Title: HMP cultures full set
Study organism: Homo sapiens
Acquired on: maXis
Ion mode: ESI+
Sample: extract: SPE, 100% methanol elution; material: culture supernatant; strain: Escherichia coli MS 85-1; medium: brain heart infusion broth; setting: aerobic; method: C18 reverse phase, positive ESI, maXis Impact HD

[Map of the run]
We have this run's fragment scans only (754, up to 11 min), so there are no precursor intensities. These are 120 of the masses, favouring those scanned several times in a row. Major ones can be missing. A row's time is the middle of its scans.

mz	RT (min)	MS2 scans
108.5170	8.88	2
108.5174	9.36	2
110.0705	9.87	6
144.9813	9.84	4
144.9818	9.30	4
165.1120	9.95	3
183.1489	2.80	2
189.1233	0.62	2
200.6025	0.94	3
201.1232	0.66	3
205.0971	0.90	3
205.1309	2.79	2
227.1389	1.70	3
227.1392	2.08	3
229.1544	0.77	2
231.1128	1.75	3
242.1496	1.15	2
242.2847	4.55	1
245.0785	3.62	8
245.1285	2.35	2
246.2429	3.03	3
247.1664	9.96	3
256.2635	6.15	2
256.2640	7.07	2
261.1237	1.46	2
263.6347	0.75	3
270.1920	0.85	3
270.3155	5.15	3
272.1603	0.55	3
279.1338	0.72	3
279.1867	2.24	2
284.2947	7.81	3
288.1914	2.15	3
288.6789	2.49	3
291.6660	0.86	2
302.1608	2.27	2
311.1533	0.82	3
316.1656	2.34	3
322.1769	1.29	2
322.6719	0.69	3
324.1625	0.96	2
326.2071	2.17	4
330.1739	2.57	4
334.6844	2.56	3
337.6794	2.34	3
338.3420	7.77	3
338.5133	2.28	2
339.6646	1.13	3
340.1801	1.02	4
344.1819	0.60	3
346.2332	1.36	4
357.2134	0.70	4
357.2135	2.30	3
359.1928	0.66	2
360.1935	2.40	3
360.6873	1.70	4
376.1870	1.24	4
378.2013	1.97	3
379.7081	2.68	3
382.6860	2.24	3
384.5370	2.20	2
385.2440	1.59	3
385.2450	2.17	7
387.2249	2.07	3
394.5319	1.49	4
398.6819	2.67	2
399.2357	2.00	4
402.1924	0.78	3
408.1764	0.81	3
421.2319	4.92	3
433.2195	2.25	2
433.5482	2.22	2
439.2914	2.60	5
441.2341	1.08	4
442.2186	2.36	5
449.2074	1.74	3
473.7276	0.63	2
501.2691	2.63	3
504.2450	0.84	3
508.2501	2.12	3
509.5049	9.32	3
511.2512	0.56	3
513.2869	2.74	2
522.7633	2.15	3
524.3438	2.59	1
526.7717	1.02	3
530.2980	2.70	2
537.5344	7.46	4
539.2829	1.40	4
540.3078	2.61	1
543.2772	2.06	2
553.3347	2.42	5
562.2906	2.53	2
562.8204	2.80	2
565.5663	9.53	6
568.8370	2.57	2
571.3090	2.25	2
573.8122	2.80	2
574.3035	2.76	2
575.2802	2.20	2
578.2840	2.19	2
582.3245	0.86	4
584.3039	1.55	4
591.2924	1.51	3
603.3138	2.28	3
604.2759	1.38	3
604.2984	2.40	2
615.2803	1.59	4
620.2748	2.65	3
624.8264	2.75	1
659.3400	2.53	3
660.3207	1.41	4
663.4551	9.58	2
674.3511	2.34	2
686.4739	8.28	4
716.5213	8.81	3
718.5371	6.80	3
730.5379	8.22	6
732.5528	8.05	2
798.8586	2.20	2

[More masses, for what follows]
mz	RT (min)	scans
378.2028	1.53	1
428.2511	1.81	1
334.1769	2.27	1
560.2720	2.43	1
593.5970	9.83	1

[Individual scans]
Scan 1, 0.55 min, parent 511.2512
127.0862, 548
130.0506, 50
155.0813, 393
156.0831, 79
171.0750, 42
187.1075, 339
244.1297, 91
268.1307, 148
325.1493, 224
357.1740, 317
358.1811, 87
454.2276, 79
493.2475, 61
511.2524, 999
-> Tentatively CC(NC(=O)C1CCCN1C(=O)CNC(=O)C1CC(O)CN1C(=O)C1CCCN1C(=O)CN)C(=O)O or a related isomer (C22H34N6O8, [M+H]+).
Peak formulas, by exact mass:
127.0862 C6H11N2O+
130.0506 C5H8NO3+
155.0813 C7H11N2O2+
171.0750 C7H11N2O3+
187.1075 C8H15N2O3+
325.1493 C14H21N4O5+
454.2276 C20H32N5O7+ (C2H3NO lost)
511.2524 precursor

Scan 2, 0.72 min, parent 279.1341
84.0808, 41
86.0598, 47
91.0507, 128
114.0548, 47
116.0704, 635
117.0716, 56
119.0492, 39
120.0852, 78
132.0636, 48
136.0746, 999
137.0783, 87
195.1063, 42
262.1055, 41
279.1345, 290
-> Tentative: tyrosyl-proline (C14H18N2O4, [M+H]+), NC(Cc1ccc(O)cc1)C(=O)N1CCCC1C(=O)O, or a close isomer.
Peak formulas, by exact mass:
84.0808 C5H10N+
91.0507 C2H7N2O2+
114.0548 C5H8NO2+
116.0704 C5H10NO2+
119.0492 C8H7O+
136.0746 C8H10NO+
262.1055 C14H16NO4+ (NH3 lost)
279.1345 precursor

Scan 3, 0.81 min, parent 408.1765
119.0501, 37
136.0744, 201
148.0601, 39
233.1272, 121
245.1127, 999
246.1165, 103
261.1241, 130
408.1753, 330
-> Likely Tyr-Pro-Glu, NC(Cc1ccc(O)cc1)C(=O)N1CCCC1C(=O)NC(CCC(=O)O)C(=O)O or a close isomer (C19H25N3O7, [M+H]+). Likely class: Polypeptides.
Peak formulas, by exact mass:
136.0744 C8H10NO+
233.1272 C13H17N2O2+
245.1127 C10H17N2O5+
261.1241 C14H17N2O3+
408.1753 precursor

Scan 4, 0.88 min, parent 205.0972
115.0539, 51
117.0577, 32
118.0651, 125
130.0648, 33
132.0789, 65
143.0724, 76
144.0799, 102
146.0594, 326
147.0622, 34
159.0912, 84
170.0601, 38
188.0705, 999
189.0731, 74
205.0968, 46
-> C11H12N2O2, seen as [M+H]+. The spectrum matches Tryptophan, NC(Cc1c[nH]c2ccccc12)C(=O)O (MSI level 2). The spectrum does not separate it from O=C(O)CNCc1c[nH]c2ccccc12.
Peak formulas, by exact mass:
115.0539 C9H7+ (C2H6N2O2 lost)
118.0651 C8H8N+ (C3H5NO2 lost)
130.0648 C9H8N+ (C2H5NO2 lost)
144.0799 C10H10N+ (CH3NO2 lost)
146.0594 C9H8NO+ (C2H5NO lost)
159.0912 C10H11N2+ (CH2O2 lost)
170.0601 C11H8NO+ (H2O + NH3 lost)
188.0705 C11H10NO2+ (NH3 lost)
205.0968 precursor

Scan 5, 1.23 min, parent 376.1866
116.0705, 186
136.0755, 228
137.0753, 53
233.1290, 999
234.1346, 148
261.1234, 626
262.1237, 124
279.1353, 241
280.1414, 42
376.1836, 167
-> Likely Pro-Tyr-Pro, O=C(NC(Cc1ccc(O)cc1)C(=O)N1CCCC1C(=O)O)C1CCCN1 or a close isomer (C19H25N3O5, [M+H]+).
Peak formulas, by exact mass:
116.0705 C5H10NO2+
136.0755 C8H10NO+
233.1290 C13H17N2O2+
261.1234 C14H17N2O3+
262.1237 C18H16NO+
279.1353 C17H17N3O+•
376.1836 precursor

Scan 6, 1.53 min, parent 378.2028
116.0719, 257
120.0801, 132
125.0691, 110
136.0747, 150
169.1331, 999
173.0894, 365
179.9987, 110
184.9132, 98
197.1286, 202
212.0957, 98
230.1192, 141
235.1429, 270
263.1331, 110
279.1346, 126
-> Tentatively Tyr-Val-Pro, CC(C)C(NC(=O)C(N)Cc1ccc(O)cc1)C(=O)N1CCCC1C(=O)O or a related isomer (C19H27N3O5, [M+H]+). This scan alone may not settle the call.
Peak formulas, by exact mass:
120.0801 C8H10N+
136.0747 C8H10NO+
169.1331 C9H17N2O+
197.1286 C10H17N2O2+
235.1429 C13H19N2O2+
279.1346 C14H19N2O4+ (C5H9NO lost)

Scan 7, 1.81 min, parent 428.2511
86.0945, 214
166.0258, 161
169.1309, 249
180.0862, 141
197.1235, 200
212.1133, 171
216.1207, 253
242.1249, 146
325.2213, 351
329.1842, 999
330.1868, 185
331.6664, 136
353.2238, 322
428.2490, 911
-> Likely CC(C)C(N)C(=O)N1CCCC1C(=O)NCC(=O)NC(C(=O)NCC(=O)O)C(C)C or a close isomer (C19H33N5O6, [M+H]+).
Peak formulas, by exact mass:
197.1235 C5H17N4O4+
242.1249 C9H16N5O3+
325.2213 C16H29N4O3+
428.2490 precursor

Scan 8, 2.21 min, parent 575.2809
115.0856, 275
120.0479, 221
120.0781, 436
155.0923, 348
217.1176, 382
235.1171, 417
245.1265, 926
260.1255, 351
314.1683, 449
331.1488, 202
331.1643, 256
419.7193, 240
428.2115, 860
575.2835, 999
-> Tentatively NC(=O)CCC(NC(=O)C1CCCN1C(=O)C1CCCN1C(=O)C(N)Cc1ccccc1)C(=O)NC(CO)C(=O)O or a related isomer (C27H38N6O8, [M+H]+). This scan alone may not settle the call.
Peak formulas, by exact mass:
115.0856 C5H11N2O+
155.0923 C6H11N4O+
331.1643 C18H23N2O4+
428.2115 C18H30N5O7+
575.2835 precursor

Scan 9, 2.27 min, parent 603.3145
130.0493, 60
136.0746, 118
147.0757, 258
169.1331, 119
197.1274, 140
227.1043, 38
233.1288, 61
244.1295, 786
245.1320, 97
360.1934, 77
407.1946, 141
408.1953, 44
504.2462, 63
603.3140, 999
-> Likely CC(C)C(N)C(=O)N1CCCC1C(=O)NC(Cc1ccc(O)cc1)C(=O)N1CCCC1C(=O)NC(CCC(N)=O)C(=O)O or a close isomer (C29H42N6O8, [M+H]+). Likely class: Polypeptides.
Peak formulas, by exact mass:
130.0493 C5H8NO3+
136.0746 C8H10NO+
147.0757 C5H11N2O3+
169.1331 C9H17N2O+
197.1274 C10H17N2O2+
233.1288 C13H17N2O2+
244.1295 C10H18N3O4+
407.1946 C24H27N2O4+
603.3140 precursor

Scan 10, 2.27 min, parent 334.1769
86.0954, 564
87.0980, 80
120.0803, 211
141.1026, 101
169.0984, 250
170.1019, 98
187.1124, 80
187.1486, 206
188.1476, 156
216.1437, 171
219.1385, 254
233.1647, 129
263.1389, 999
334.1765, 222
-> Tentatively Ala-Pro-Phe, CC(N)C(=O)N1CCCC1C(=O)NC(Cc1ccccc1)C(=O)O or a related isomer (C17H23N3O4, [M+H]+).
Peak formulas, by exact mass:
86.0954 C5H12N+
120.0803 C8H10N+
141.1026 C7H13N2O+
187.1124 C13H15O+
187.1486 C14H19+
219.1385 C14H19O2+
233.1647 C14H21N2O+
263.1389 C14H19N2O3+ (C3H5NO lost)
334.1765 precursor

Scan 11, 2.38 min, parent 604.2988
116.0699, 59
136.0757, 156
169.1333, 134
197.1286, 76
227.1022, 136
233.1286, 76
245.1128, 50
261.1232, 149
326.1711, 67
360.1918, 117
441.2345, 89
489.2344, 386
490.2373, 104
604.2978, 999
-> Likely beta-casochemotide-1, CC(C)C(NC(=O)C1CCCN1C(=O)C(N)Cc1ccc(O)cc1)C(=O)NC(CCC(=O)O)C(=O)N1CCCC1C(=O)O or a close isomer (C29H41N5O9, [M+H]+). Likely class: Polypeptides.
Peak formulas, by exact mass:
116.0699 C5H10NO2+
136.0757 C8H10NO+
169.1333 C9H17N2O+
197.1286 C10H17N2O2+
227.1022 C10H15N2O4+
233.1286 C13H17N2O2+
245.1128 C10H17N2O5+
261.1232 C14H17N2O3+
326.1711 C15H24N3O5+
360.1918 C19H26N3O4+
489.2344 C24H33N4O7+
604.2978 precursor

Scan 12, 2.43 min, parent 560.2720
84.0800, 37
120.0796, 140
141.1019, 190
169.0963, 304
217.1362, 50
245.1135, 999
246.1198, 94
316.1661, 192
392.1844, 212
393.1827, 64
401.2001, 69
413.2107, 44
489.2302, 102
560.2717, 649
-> Likely CC(N)C(=O)N1CCCC1C(=O)NC(Cc1ccccc1)C(=O)N1CCCC1C(=O)NC(CCC(=O)O)C(=O)O or a close isomer (C27H37N5O8, [M+H]+).
Peak formulas, by exact mass:
120.0796 C8H10N+
141.1019 C7H13N2O+
169.0963 C8H13N2O2+
245.1135 C10H17N2O5+
392.1844 C24H26NO4+
401.2001 C17H29N4O7+
489.2302 C24H33N4O7+ (C3H5NO lost)
560.2717 precursor

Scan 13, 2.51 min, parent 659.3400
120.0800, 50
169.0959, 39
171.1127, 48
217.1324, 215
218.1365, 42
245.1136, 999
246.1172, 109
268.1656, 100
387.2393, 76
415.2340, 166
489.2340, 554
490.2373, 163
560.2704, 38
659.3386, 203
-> Likely CC(NC(=O)C(N)C(C)C)C(=O)N1CCCC1C(=O)NC(Cc1ccccc1)C(=O)N1CCCC1C(=O)NC(CCC(=O)O)C(=O)O or a close isomer (C32H46N6O9, [M+H]+).
Peak formulas, by exact mass:
120.0800 C8H10N+
171.1127 C8H15N2O2+
217.1324 C13H17N2O+
268.1656 C13H22N3O3+
659.3386 precursor

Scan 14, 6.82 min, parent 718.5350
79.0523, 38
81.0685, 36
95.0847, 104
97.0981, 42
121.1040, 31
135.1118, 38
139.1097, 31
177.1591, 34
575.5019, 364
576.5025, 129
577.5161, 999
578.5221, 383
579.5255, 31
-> Level 3: PE 34:1 | C39H76NO8P | [M+H]+. Sum composition; the individual chains are not resolved.
Peak formulas, by exact mass:
95.0847 C7H11+
575.5019 C37H67O4+
577.5161 C37H69O4+

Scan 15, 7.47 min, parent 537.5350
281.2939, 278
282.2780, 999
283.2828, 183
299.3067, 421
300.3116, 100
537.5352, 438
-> Tentatively N-[2-(hexadecanoylamino)ethyl]hexadecanamide, CCCCCCCCCCCCCCCC(=O)NCCNC(=O)CCCCCCCCCCCCCCC or a related isomer (C34H68N2O2, [M+H]+). Likely class: Fatty Acyls.
Peak formulas, by exact mass:
281.2939 C18H37N2+
282.2780 C18H36NO+
299.3067 C18H39N2O+
537.5352 precursor

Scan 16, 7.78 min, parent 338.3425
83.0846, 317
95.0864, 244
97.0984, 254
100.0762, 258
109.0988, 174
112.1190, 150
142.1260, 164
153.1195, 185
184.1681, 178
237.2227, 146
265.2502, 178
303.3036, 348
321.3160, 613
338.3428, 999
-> Probably FA 22:1 amide, C22H43NO, as [M+H]+.
Peak formulas, by exact mass:
83.0846 C6H11+
95.0864 C7H11+
100.0762 C5H10NO+
184.1681 C11H22NO+
265.2502 C18H33O+ (C4H11N lost)
303.3036 C22H39+ (H2O + NH3 lost)
321.3160 C22H41O+ (NH3 lost)
338.3428 precursor

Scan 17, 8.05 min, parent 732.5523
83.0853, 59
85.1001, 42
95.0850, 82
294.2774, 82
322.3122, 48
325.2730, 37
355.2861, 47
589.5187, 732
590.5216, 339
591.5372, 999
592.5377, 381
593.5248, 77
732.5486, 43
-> Fragments are those of a phosphatidylethanolamine. Mass fits PE 35:1, C40H78NO8P, as [M+H]+.
Peak formulas, by exact mass:
83.0853 C6H11+
85.1001 C6H13+
95.0850 C7H11+
294.2774 C19H36NO+
589.5187 C38H69O4+
591.5372 C38H71O4+
593.5248 C34H74O5P+
732.5486 precursor

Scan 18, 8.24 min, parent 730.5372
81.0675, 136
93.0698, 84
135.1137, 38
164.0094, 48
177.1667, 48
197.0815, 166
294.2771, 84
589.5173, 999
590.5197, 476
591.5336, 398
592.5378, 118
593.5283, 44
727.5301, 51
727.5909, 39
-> phosphatidylethanolamine; PE 35:2; C40H76NO8P; [M+H]+.
Peak formulas, by exact mass:
93.0698 C7H9+
164.0094 C4H7NO4P+
197.0815 C10H13O4+
294.2771 C19H36NO+
589.5173 C38H69O4+
591.5336 C38H71O4+

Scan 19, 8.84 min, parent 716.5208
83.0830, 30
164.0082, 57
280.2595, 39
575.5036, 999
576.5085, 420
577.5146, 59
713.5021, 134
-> phosphatidylethanolamine; PE 34:2; C39H74NO8P; [M+H]+.
Peak formulas, by exact mass:
575.5036 C37H67O4+

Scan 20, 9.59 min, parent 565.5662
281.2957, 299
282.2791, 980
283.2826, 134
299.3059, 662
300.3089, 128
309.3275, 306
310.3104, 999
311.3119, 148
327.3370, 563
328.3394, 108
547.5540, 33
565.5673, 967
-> Likely N-[2-(hexadecanoylamino)ethyl]octadecanamide, CCCCCCCCCCCCCCCCCC(=O)NCCNC(=O)CCCCCCCCCCCCCCC or a close isomer (C36H72N2O2, [M+H]+).
Peak formulas, by exact mass:
281.2957 C18H37N2+
282.2791 C18H36NO+
299.3059 C18H39N2O+
309.3275 C20H41N2+
310.3104 C20H40NO+
327.3370 C20H43N2O+
565.5673 precursor

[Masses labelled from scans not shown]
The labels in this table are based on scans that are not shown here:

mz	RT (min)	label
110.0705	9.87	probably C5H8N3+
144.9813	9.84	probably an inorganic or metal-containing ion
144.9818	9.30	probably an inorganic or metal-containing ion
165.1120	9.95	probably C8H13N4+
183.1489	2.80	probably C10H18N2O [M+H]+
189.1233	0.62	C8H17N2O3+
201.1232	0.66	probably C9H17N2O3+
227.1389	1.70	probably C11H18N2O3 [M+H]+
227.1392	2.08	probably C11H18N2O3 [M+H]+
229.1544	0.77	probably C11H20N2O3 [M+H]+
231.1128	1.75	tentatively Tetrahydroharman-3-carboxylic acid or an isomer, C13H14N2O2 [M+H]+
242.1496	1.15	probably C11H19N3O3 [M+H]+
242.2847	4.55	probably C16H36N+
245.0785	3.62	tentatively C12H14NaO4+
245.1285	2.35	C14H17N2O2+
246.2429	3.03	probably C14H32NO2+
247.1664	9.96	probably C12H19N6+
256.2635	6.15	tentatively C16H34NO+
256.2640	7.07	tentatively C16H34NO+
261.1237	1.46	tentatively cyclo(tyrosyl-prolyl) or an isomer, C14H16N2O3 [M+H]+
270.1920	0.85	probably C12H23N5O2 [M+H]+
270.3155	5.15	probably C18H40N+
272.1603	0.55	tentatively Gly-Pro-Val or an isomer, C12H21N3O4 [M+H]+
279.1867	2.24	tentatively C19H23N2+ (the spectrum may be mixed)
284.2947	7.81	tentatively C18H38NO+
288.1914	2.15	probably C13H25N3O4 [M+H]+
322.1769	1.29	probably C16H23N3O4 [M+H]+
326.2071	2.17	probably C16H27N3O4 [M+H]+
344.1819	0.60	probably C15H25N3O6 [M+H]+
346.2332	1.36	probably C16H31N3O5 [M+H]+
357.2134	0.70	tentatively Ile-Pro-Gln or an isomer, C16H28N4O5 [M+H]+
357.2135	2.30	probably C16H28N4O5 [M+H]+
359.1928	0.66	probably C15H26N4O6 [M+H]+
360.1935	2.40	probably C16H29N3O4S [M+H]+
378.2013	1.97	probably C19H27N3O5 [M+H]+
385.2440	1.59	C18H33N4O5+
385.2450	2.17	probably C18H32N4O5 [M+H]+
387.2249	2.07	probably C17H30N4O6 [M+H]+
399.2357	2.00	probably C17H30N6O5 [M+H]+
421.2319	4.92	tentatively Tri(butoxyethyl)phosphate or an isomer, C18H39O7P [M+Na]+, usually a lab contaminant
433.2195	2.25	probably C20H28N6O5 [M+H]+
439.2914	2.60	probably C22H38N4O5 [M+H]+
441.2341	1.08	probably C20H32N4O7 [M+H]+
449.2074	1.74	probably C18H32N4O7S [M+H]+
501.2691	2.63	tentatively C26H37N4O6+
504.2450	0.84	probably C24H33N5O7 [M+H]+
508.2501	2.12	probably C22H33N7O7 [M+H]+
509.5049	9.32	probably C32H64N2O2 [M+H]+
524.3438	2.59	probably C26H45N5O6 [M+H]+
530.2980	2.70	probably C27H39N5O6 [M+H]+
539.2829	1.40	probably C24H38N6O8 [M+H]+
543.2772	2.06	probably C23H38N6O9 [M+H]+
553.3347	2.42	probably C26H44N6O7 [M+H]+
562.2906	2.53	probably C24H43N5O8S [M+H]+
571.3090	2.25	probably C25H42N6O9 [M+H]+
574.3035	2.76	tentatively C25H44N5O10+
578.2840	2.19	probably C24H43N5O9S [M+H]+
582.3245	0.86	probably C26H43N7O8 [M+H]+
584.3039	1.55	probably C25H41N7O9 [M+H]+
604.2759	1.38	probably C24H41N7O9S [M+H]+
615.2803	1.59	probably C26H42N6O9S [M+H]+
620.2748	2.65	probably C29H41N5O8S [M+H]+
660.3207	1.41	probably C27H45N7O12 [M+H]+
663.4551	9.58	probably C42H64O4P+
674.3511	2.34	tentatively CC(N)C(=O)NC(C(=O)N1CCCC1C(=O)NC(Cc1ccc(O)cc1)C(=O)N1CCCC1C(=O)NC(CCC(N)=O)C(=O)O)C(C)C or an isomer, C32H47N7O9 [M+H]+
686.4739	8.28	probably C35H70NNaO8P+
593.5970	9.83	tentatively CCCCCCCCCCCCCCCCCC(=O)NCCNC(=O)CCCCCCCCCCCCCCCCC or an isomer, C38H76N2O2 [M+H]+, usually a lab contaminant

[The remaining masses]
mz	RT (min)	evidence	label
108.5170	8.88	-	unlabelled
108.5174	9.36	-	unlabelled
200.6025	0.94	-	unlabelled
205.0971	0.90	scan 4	putatively Tryptophan or an isomer, C11H12N2O2 [M+H]+
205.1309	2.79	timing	probably [M+Na]+ of the molecule that gives 183.1489 (C10H18N2O)
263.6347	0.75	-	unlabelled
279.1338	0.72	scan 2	tentatively tyrosyl-proline or an isomer, C14H18N2O4 [M+H]+
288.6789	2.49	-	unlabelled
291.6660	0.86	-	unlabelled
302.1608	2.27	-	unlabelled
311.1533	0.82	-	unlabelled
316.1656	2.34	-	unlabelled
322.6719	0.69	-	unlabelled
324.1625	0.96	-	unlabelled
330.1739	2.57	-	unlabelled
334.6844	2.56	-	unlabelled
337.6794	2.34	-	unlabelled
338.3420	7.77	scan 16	likely FA 22:1 amide, C22H43NO [M+H]+, usually a lab contaminant
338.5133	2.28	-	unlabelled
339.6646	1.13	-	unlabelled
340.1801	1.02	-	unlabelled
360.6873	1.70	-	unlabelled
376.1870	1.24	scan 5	likely Pro-Tyr-Pro or an isomer, C19H25N3O5 [M+H]+
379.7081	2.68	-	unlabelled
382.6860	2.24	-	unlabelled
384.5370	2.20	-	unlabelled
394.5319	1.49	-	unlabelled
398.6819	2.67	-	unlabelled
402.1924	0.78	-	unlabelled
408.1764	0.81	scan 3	likely Tyr-Pro-Glu or an isomer, C19H25N3O7 [M+H]+
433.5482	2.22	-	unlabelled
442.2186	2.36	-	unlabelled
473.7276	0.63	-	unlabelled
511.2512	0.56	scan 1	tentatively CC(NC(=O)C1CCCN1C(=O)CNC(=O)C1CC(O)CN1C(=O)C1CCCN1C(=O)CN)C(=O)O or an isomer, C22H34N6O8 [M+H]+
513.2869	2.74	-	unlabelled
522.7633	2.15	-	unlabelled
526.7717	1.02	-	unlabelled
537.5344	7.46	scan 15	tentatively N-[2-(hexadecanoylamino)ethyl]hexadecanamide or an isomer, C34H68N2O2 [M+H]+, usually a lab contaminant
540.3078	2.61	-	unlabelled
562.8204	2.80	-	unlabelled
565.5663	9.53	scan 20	likely N-[2-(hexadecanoylamino)ethyl]octadecanamide or an isomer, C36H72N2O2 [M+H]+, usually a lab contaminant
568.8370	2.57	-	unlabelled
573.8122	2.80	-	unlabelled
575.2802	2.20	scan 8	tentatively NC(=O)CCC(NC(=O)C1CCCN1C(=O)C1CCCN1C(=O)C(N)Cc1ccccc1)C(=O)NC(CO)C(=O)O or an isomer, C27H38N6O8 [M+H]+
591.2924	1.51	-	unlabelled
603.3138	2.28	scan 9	likely CC(C)C(N)C(=O)N1CCCC1C(=O)NC(Cc1ccc(O)cc1)C(=O)N1CCCC1C(=O)NC(CCC(N)=O)C(=O)O or an isomer, C29H42N6O8 [M+H]+
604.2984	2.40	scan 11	likely beta-casochemotide-1 or an isomer, C29H41N5O9 [M+H]+
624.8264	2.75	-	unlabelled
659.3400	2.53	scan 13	likely CC(NC(=O)C(N)C(C)C)C(=O)N1CCCC1C(=O)NC(Cc1ccccc1)C(=O)N1CCCC1C(=O)NC(CCC(=O)O)C(=O)O or an isomer, C32H46N6O9 [M+H]+
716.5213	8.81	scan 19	PE 34:2, C39H74NO8P [M+H]+
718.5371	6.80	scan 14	PE 34:1, C39H76NO8P [M+H]+
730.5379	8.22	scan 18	PE 35:2, C40H76NO8P [M+H]+
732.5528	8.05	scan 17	PE 35:1, C40H78NO8P [M+H]+
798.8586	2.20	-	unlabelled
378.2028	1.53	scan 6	tentatively Tyr-Val-Pro or an isomer, C19H27N3O5 [M+H]+
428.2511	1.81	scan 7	likely CC(C)C(N)C(=O)N1CCCC1C(=O)NCC(=O)NC(C(=O)NCC(=O)O)C(C)C or an isomer, C19H33N5O6 [M+H]+
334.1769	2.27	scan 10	tentatively Ala-Pro-Phe or an isomer, C17H23N3O4 [M+H]+
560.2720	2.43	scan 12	likely CC(N)C(=O)N1CCCC1C(=O)NC(Cc1ccccc1)C(=O)N1CCCC1C(=O)NC(CCC(=O)O)C(=O)O or an isomer, C27H37N5O8 [M+H]+

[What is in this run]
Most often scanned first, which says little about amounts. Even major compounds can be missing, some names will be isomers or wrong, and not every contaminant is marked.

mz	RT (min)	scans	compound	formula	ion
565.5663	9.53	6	likely N-[2-(hexadecanoylamino)ethyl]octadecanamide or an isomer, usually a lab contaminant	C36H72N2O2	[M+H]+
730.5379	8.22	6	PE 35:2	C40H76NO8P	[M+H]+
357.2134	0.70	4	tentatively Ile-Pro-Gln or an isomer	C16H28N4O5	[M+H]+
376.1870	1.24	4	likely Pro-Tyr-Pro or an isomer	C19H25N3O5	[M+H]+
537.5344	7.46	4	tentatively N-[2-(hexadecanoylamino)ethyl]hexadecanamide or an isomer, usually a lab contaminant	C34H68N2O2	[M+H]+
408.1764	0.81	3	likely Tyr-Pro-Glu or an isomer	C19H25N3O7	[M+H]+
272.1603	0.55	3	tentatively Gly-Pro-Val or an isomer	C12H21N3O4	[M+H]+
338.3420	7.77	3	likely FA 22:1 amide, usually a lab contaminant	C22H43NO	[M+H]+
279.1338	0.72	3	tentatively tyrosyl-proline or an isomer	C14H18N2O4	[M+H]+
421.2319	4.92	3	tentatively Tri(butoxyethyl)phosphate or an isomer, usually a lab contaminant	C18H39O7P	[M+Na]+
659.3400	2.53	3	likely CC(NC(=O)C(N)C(C)C)C(=O)N1CCCC1C(=O)NC(Cc1ccccc1)C(=O)N1CCCC1C(=O)NC(CCC(=O)O)C(=O)O or an isomer	C32H46N6O9	[M+H]+
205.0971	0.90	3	putatively Tryptophan or an isomer	C11H12N2O2	[M+H]+
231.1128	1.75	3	tentatively Tetrahydroharman-3-carboxylic acid or an isomer	C13H14N2O2	[M+H]+
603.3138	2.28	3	likely CC(C)C(N)C(=O)N1CCCC1C(=O)NC(Cc1ccc(O)cc1)C(=O)N1CCCC1C(=O)NC(CCC(N)=O)C(=O)O or an isomer	C29H42N6O8	[M+H]+
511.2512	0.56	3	tentatively CC(NC(=O)C1CCCN1C(=O)CNC(=O)C1CC(O)CN1C(=O)C1CCCN1C(=O)CN)C(=O)O or an isomer	C22H34N6O8	[M+H]+
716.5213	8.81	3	PE 34:2	C39H74NO8P	[M+H]+
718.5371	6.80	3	PE 34:1	C39H76NO8P	[M+H]+
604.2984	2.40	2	likely beta-casochemotide-1 or an isomer	C29H41N5O9	[M+H]+
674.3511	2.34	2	tentatively CC(N)C(=O)NC(C(=O)N1CCCC1C(=O)NC(Cc1ccc(O)cc1)C(=O)N1CCCC1C(=O)NC(CCC(N)=O)C(=O)O)C(C)C or an isomer	C32H47N7O9	[M+H]+
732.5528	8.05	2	PE 35:1	C40H78NO8P	[M+H]+
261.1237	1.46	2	tentatively cyclo(tyrosyl-prolyl) or an isomer	C14H16N2O3	[M+H]+
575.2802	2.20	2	tentatively NC(=O)CCC(NC(=O)C1CCCN1C(=O)C1CCCN1C(=O)C(N)Cc1ccccc1)C(=O)NC(CO)C(=O)O or an isomer	C27H38N6O8	[M+H]+
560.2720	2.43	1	likely CC(N)C(=O)N1CCCC1C(=O)NC(Cc1ccccc1)C(=O)N1CCCC1C(=O)NC(CCC(=O)O)C(=O)O or an isomer	C27H37N5O8	[M+H]+
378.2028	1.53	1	tentatively Tyr-Val-Pro or an isomer	C19H27N3O5	[M+H]+
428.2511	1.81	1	likely CC(C)C(N)C(=O)N1CCCC1C(=O)NCC(=O)NC(C(=O)NCC(=O)O)C(C)C or an isomer	C19H33N5O6	[M+H]+
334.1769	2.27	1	tentatively Ala-Pro-Phe or an isomer	C17H23N3O4	[M+H]+
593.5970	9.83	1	tentatively CCCCCCCCCCCCCCCCCC(=O)NCCNC(=O)CCCCCCCCCCCCCCCCC or an isomer, usually a lab contaminant	C38H76N2O2	[M+H]+